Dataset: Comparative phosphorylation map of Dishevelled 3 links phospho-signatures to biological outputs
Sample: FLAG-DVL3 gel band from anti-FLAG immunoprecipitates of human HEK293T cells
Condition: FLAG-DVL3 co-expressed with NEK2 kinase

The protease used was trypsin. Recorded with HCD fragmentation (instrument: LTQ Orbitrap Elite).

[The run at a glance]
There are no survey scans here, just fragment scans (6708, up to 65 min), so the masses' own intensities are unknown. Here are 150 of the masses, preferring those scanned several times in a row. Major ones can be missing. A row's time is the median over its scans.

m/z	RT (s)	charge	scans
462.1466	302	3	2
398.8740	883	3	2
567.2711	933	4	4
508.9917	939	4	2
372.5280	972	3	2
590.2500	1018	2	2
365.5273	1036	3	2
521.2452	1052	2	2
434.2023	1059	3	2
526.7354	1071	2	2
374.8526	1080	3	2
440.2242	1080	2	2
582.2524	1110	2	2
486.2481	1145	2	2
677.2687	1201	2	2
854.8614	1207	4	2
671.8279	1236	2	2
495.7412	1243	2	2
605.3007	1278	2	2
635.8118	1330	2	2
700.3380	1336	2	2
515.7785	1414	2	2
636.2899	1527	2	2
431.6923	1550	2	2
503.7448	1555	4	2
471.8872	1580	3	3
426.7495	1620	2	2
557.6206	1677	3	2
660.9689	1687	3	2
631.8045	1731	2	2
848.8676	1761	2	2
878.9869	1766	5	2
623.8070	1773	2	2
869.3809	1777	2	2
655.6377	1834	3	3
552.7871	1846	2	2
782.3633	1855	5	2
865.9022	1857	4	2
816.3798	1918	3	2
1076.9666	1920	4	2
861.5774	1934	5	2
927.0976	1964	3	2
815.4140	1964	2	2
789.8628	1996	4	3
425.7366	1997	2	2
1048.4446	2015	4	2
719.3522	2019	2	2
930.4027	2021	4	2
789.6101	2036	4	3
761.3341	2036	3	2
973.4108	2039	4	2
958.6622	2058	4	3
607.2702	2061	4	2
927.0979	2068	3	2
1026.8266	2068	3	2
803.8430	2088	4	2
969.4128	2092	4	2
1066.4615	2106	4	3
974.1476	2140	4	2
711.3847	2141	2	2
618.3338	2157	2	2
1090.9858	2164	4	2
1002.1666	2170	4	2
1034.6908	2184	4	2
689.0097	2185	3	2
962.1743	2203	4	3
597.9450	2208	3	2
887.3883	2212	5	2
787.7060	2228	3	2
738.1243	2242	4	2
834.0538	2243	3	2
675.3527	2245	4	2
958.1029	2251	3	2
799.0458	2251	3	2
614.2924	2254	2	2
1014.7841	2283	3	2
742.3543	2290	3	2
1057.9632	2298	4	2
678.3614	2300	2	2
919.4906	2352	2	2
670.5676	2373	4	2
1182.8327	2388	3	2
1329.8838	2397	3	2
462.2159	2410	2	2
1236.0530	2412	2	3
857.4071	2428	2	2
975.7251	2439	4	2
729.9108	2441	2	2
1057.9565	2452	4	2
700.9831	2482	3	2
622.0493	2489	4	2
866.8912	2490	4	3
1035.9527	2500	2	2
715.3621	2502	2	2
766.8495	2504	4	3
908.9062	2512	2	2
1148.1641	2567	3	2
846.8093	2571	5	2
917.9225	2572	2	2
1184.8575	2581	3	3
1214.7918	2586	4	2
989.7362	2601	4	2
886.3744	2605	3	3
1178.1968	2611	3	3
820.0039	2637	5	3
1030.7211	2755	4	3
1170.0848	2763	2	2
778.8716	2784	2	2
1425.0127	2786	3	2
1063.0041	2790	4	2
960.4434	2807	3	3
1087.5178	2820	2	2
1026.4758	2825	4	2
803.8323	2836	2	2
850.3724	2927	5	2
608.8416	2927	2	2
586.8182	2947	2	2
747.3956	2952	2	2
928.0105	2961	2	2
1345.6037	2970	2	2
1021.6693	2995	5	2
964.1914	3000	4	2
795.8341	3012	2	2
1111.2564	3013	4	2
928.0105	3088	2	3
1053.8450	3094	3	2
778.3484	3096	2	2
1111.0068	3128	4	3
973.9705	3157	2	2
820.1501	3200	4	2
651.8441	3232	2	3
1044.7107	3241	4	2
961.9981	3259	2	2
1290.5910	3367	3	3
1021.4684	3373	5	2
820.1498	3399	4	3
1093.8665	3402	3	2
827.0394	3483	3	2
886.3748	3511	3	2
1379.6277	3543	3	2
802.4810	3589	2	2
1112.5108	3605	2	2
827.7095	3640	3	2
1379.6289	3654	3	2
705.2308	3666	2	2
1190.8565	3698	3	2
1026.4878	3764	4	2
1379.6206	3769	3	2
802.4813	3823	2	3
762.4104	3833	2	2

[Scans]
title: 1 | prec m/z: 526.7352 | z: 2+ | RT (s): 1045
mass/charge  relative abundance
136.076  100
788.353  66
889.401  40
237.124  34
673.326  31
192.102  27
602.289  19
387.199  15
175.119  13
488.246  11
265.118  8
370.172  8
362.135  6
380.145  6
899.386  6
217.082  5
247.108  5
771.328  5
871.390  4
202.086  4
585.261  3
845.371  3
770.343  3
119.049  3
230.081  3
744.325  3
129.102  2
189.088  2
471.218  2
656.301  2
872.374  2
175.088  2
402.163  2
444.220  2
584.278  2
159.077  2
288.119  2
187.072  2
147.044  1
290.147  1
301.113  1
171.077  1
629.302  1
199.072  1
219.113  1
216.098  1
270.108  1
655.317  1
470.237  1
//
Possible sequences:
1. YTN[Deamidated]ANTPDR | 0.99
From: Chymotrypsinogen A (P00766, Bos taurus), a common contaminant
Identified fragments: y1 = 175.119 | y2 = 290.147 | y3 = 387.199 | y4 = 488.246 | y5 = 602.289 | y6 = 673.326 | y7 = 788.353 | y8 = 889.401 | b2 = 265.118 | b3 = 380.145 | y3-NH3 = 370.172 | y4-H2O = 470.237 | y4-NH3 = 471.218 | y5-H2O = 584.278 | y5-NH3 = 585.261 | y6-H2O = 655.317 | y6-NH3 = 656.301 | y7-H2O = 770.343 | y7-NH3 = 771.328 | y8-H2O = 871.390 | y8-NH3 = 872.374 | b2-H2O = 247.108 | b3-H2O = 362.135 | a2 = 237.124 | int(N[Deamidated]A-CO) = 159.077 | int(N[Deamidated]A) = 187.072 | int(TN[Deamidated]-CO) = 189.088 | int(TN[Deamidated]-H2O) = 199.072 | int(NT) = 216.098 | int(TN[Deamidated]) = 217.082 | int(TN[Deamidated]A-H2O) = 270.108 | int(TN[Deamidated]A) = 288.119 | int(N[Deamidated]AN) = 301.113 | int(TN[Deamidated]AN) = 402.163 | imm(Y) = 136.076

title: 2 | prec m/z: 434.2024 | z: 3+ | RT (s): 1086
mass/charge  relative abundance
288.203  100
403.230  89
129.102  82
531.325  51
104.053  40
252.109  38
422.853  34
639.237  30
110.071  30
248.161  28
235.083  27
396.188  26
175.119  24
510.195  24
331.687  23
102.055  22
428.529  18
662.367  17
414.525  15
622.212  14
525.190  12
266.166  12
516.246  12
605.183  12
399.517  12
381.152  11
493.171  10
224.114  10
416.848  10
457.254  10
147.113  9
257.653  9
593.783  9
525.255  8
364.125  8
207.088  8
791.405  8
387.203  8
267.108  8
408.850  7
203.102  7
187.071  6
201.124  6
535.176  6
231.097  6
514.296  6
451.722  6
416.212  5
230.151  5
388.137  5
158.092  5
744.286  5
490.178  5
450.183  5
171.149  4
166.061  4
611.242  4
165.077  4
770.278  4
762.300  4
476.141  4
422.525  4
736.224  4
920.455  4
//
Possible sequences:
1. NHEEEMKDLR | 0.99
From: Keratin, type I cytoskeletal 10 (KRT10, P13645) (or a close relative), a common contaminant
Identified fragments: y1 = 175.119 | y2 = 288.203 | y3 = 403.230 | y4 = 531.325 | y4 2+ = 266.166 | y5 = 662.367 | y5 2+ = 331.687 | y6 = 791.405 | y7 = 920.455 | y8 2+ = 525.255 | y9 2+ = 593.783 | y9 3+ = 396.188 | b2 = 252.109 | b3 = 381.152 | b4 = 510.195 | b5 = 639.237 | b6 = 770.278 | y1-NH3 = 158.092 | y4-NH3 = 514.296 | y4-NH3 2+ = 257.653 | y6-H2O 2+ = 387.203 | y7-H2O 2+ = 451.722 | y8-H2O 2+ = 516.246 | b2-NH3 = 235.083 | b3-NH3 = 364.125 | b4-NH3 = 493.171 | b5-NH3 = 622.212 | a2 = 224.114 | a5 = 611.242 | parent-NH3 3+ = 428.529 | int(HE) = 267.108 | int(EEE) = 388.137 | imm(E) = 102.055 | imm(M) = 104.053 | imm(H) = 110.071

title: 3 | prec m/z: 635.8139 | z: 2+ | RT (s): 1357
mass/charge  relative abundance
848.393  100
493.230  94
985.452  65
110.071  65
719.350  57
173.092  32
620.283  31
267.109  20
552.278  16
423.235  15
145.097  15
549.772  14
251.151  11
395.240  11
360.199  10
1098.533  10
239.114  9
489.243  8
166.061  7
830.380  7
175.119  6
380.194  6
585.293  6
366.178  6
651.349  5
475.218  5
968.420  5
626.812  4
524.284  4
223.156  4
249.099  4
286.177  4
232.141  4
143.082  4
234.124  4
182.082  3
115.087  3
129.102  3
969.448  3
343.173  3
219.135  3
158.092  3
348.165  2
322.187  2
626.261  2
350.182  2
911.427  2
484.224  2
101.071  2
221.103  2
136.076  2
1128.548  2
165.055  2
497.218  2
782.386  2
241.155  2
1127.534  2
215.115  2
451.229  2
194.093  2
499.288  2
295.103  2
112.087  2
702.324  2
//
Possible sequences:
1. TAIHEVMEQGR | 0.99
From: DNA replication licensing factor MCM3 (MCM3, P25205)
Identified fragments: y1 = 175.119 | y2 = 232.141 | y3 = 360.199 | y4 = 489.243 | y5 = 620.283 | y6 = 719.350 | y7 = 848.393 | y8 = 985.452 | y8 2+ = 493.230 | y9 = 1098.533 | y9 2+ = 549.772 | y10 2+ = 585.293 | b2 = 173.092 | b3 = 286.177 | b4 = 423.235 | b5 = 552.278 | b6 = 651.349 | b7 = 782.386 | b8 = 911.427 | y1-NH3 = 158.092 | y2-NH3 = 215.115 | y3-NH3 = 343.173 | y6-NH3 = 702.324 | y7-H2O = 830.380 | y8-NH3 = 968.420 | y8-H2O 2+ = 484.224 | a2 = 145.097 | a4 = 395.240 | a5 = 524.284 | parent-H2O 2+ = 626.812 | int(IH-CO) = 223.156 | int(HE-CO) = 239.114 | int(HE-H2O) = 249.099 | int(IH) = 251.151 | int(HE) = 267.109 | int(AIH) = 322.187 | int(HEV-H2O) = 348.165 | int(HEV) = 366.178 | int(IHE) = 380.194 | int(AIHE) = 451.229 | int(HEVM) = 497.218 | imm(Q) = 101.071 | imm(H) = 110.071 | imm(R-NH3) = 112.087

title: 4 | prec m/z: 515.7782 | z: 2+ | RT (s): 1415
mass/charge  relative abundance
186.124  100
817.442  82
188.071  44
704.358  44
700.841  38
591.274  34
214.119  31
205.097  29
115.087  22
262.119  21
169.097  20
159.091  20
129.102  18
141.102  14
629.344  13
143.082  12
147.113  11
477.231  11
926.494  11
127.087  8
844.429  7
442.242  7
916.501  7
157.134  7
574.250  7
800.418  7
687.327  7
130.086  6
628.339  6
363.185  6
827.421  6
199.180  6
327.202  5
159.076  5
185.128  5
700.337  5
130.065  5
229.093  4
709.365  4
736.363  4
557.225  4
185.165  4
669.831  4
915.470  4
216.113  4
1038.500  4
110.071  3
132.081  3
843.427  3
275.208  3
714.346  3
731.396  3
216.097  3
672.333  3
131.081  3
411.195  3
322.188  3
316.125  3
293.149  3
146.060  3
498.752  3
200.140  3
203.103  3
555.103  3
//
Possible sequences:
1. NVLLNNSEK | 0.99
From: RNA cytosine C(5)-methyltransferase NSUN2 (NSUN2, Q08J23)
Identified fragments: y1 = 147.113 | y3 = 363.185 | y4 = 477.231 | y5 = 591.274 | y6 = 704.358 | y7 = 817.442 | b2 = 214.119 | b3 = 327.202 | y1-H2O = 129.102 | y1-NH3 = 130.086 | y5-NH3 = 574.250 | y6-NH3 = 687.327 | y7-NH3 = 800.418 | a2 = 186.124 | int(NN) = 229.093 | int(NNS) = 316.125

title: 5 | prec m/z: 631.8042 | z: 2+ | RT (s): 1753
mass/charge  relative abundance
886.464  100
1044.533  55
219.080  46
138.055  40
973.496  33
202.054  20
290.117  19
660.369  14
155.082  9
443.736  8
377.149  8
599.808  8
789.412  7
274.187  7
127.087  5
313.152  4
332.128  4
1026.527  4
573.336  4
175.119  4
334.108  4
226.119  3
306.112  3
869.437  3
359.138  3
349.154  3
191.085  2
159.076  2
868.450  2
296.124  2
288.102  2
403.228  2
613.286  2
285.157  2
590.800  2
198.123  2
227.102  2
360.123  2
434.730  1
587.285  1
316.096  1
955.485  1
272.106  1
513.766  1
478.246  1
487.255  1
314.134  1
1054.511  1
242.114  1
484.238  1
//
Possible sequences:
1. AM[Oxidation]ASPESGLEVR | 0.99
From: Segment polarity protein dishevelled homolog DVL-3 (DVL3, Q92997)
Identified fragments: y1 = 175.119 | y2 = 274.187 | y3 = 403.228 | y5 = 573.336 | y6 = 660.369 | y7 = 789.412 | y8 = 886.464 | y8 2+ = 443.736 | y9 = 973.496 | y9 2+ = 487.255 | y10 = 1044.533 | b2 = 219.080 | b3 = 290.117 | b4 = 377.149 | y8-H2O = 868.450 | y8-NH3 = 869.437 | y8-H2O 2+ = 434.730 | y9-H2O = 955.485 | y9-H2O 2+ = 478.246 | y10-H2O = 1026.527 | y10-H2O 2+ = 513.766 | y11-H2O 2+ = 587.285 | b2-CH4SO = 155.082 | b3-CH4SO = 226.119 | b3-H2O = 272.106 | b4-CH4SO = 313.152 | b4-H2O = 359.138 | a2 = 191.085 | a4 = 349.154 | parent-CH4SO 2+ = 599.808 | int(AS) = 159.076 | int(PE) = 227.102 | int(M[Oxidation]AS-H2O) = 288.102 | int(SPE-H2O) = 296.124 | int(M[Oxidation]AS) = 306.112 | int(SPE) = 314.134 | int(PESGL) = 484.238 | int(PESGLE) = 613.286

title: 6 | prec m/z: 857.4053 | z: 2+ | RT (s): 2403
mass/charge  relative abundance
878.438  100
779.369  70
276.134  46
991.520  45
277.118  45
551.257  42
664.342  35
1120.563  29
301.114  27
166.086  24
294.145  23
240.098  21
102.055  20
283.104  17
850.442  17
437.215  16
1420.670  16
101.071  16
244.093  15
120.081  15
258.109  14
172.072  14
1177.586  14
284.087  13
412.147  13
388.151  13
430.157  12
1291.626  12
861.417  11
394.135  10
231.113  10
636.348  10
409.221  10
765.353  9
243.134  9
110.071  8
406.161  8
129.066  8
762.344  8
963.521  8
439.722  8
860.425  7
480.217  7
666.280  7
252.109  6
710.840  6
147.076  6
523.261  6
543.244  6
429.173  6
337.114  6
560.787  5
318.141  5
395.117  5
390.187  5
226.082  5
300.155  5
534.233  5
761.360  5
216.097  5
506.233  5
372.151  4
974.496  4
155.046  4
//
Possible sequences:
1. LGEHNIDVLEGNEQF | 0.99
From: Trypsin (P00761, Sus scrofa), a common contaminant
Identified fragments: y1 = 166.086 | y2 = 294.145 | b3 = 300.155 | b4 = 437.215 | b5 = 551.257 | b6 = 664.342 | b7 = 779.369 | b7 2+ = 390.187 | b8 = 878.438 | b8 2+ = 439.722 | b9 = 991.520 | b10 = 1120.563 | b10 2+ = 560.787 | b11 = 1177.586 | b12 = 1291.626 | b13 = 1420.670 | b13 2+ = 710.840 | y2-H2O = 276.134 | y2-NH3 = 277.118 | y3-NH3 = 406.161 | b5-NH3 = 534.233 | b7-H2O = 761.360 | b7-NH3 = 762.344 | b8-H2O = 860.425 | b8-NH3 = 861.417 | b9-NH3 = 974.496 | a4 = 409.221 | a5 = 523.261 | a6 = 636.348 | a8 = 850.442 | a9 = 963.521 | int(GN) = 172.072 | int(NE-CO) = 216.097 | int(NE-H2O) = 226.082 | int(EQ-H2O) = 240.098 | int(LE) = 243.134 | int(NE) = 244.093 | int(HN) = 252.109 | int(EQ) = 258.109 | int(EGN-H2O) = 283.104 | int(EGN) = 301.114 | int(NEQ) = 372.151 | int(GNEQ) = 429.173 | int(EGNE) = 430.157 | int(HNID) = 480.217 | imm(Q) = 101.071 | imm(E) = 102.055 | imm(H) = 110.071 | imm(F) = 120.081

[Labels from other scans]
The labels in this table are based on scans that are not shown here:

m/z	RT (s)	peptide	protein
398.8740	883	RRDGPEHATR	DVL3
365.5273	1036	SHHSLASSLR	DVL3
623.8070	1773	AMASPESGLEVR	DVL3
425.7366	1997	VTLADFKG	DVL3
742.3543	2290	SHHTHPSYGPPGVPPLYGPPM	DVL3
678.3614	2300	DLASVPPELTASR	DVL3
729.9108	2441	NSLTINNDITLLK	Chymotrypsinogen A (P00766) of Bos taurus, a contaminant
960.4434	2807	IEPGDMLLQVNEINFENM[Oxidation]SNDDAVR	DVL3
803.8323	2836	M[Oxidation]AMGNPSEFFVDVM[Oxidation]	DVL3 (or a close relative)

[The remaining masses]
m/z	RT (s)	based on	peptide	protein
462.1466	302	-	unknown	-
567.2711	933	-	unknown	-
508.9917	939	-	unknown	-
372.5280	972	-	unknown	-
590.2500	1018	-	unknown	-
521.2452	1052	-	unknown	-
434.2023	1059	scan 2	NHEEEMKDLR	KRT10 (or a close relative), a contaminant
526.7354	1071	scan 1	YTN[Deamidated]ANTPDR	Chymotrypsinogen A (P00766) of Bos taurus, a contaminant
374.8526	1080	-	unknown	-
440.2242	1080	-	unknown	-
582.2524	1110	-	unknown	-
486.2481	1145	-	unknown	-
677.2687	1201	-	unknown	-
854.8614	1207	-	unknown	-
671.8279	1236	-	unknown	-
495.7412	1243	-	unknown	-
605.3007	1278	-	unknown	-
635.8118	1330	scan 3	TAIHEVMEQGR	MCM3
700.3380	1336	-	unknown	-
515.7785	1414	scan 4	NVLLNNSEK	NSUN2
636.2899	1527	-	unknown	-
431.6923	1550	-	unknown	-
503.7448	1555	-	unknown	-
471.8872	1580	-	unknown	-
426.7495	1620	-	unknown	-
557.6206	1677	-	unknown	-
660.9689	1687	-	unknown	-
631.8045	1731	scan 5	AM[Oxidation]ASPESGLEVR	DVL3
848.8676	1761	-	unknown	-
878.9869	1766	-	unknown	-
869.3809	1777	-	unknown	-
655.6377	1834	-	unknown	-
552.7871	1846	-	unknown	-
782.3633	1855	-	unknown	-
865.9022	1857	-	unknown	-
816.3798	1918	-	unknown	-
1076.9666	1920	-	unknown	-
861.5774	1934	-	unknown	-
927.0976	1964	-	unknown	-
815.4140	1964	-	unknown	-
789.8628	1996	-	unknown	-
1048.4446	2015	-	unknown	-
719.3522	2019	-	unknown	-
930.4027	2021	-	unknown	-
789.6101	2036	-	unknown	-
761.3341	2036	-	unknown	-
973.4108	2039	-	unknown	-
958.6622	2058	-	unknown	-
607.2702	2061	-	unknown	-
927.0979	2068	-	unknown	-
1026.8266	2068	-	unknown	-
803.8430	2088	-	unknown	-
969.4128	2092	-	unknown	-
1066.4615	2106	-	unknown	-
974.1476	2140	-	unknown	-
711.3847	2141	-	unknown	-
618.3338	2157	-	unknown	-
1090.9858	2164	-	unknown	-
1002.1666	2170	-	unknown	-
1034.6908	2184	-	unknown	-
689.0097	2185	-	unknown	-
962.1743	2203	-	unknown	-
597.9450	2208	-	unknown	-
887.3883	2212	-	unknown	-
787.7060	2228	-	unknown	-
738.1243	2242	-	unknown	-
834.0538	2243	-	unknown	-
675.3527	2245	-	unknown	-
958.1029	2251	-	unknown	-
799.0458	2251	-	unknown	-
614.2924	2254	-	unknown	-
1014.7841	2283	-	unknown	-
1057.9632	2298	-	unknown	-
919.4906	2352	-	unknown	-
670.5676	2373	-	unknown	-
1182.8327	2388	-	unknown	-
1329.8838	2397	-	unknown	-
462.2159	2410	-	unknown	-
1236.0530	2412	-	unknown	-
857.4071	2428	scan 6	LGEHNIDVLEGNEQF	Trypsin (P00761) of Sus scrofa, a contaminant
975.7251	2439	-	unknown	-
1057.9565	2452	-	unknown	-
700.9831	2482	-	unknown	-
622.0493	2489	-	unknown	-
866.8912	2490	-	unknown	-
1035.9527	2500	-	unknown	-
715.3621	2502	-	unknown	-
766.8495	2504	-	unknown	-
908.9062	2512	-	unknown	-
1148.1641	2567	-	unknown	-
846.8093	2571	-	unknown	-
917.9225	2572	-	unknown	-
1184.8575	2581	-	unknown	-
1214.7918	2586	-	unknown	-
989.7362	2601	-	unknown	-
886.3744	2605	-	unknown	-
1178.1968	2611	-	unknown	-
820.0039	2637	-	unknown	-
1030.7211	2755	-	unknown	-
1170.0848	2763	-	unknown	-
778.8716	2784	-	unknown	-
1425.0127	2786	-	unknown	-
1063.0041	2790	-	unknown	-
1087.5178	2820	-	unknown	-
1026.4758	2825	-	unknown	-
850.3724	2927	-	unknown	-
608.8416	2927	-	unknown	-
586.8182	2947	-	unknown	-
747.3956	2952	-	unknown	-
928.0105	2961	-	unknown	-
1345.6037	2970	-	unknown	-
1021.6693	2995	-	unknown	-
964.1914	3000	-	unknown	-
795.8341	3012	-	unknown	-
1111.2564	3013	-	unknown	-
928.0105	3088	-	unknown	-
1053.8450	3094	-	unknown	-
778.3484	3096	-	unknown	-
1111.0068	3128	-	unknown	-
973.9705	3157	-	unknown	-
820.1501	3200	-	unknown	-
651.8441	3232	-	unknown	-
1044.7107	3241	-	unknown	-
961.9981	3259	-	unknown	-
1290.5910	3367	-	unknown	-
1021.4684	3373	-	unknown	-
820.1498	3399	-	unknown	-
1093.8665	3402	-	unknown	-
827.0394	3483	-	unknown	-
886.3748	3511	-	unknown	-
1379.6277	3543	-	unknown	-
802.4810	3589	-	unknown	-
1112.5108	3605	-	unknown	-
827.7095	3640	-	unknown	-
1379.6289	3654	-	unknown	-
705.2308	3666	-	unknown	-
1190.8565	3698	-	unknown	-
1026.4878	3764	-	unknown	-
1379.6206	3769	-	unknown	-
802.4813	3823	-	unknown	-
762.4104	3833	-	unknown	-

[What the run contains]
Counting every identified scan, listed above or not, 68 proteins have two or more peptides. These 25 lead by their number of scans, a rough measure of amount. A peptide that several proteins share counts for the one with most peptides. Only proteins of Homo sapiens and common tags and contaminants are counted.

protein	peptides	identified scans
Segment polarity protein dishevelled homolog DVL-3 (DVL3, Q92997)	74	143
Chymotrypsinogen A (P00766, Bos taurus), a common contaminant	19	26
Trypsin (P00761, Sus scrofa), a common contaminant	18	22
Keratin, type II cytoskeletal 1 (KRT1, P04264), a common contaminant	20	20
Heterogeneous nuclear ribonucleoprotein U (HNRNPU, Q00839)	19	19
C-1-tetrahydrofolate synthase, cytoplasmic (MTHFD1, P11586)	19	19
RNA cytosine C(5)-methyltransferase NSUN2 (NSUN2, Q08J23)	16	17
N-alpha-acetyltransferase 15, NatA auxiliary subunit (NAA15, Q9BXJ9)	16	16
Transcription intermediary factor 1-beta (TRIM28, Q13263)	15	16
Heat shock protein HSP 90-beta (HSP90AB1, P08238)	15	16
DNA replication licensing factor MCM5 (MCM5, P33992)	15	15
Heterogeneous nuclear ribonucleoprotein U-like protein 1 (HNRNPUL1, Q9BUJ2)	14	14
Segment polarity protein dishevelled homolog DVL-2 (DVL2, O14641)	13	14
RNA-binding protein EWS (EWSR1, Q01844)	11	13
Keratin, type I cytoskeletal 9 (KRT9, P35527), a common contaminant	12	12
ATP-citrate synthase (ACLY, P53396)	12	12
Keratin, type I cytoskeletal 10 (KRT10, P13645), a common contaminant	12	12
116 kDa U5 small nuclear ribonucleoprotein component (EFTUD2, Q15029)	10	10
X-ray repair cross-complementing protein 5 (XRCC5, P13010)	10	10
DNA replication licensing factor MCM6 (MCM6, Q14566)	10	10
DNA replication licensing factor MCM3 (MCM3, P25205)	9	9
Nucleolar RNA helicase 2 (DDX21, Q9NR30)	9	9
Double-stranded RNA-specific adenosine deaminase (ADAR, P55265)	9	9
Keratin, type II cytoskeletal 2 epidermal (KRT2, P35908), a common contaminant	9	9
Kinesin-like protein KIF2A (KIF2A, O00139)	8	8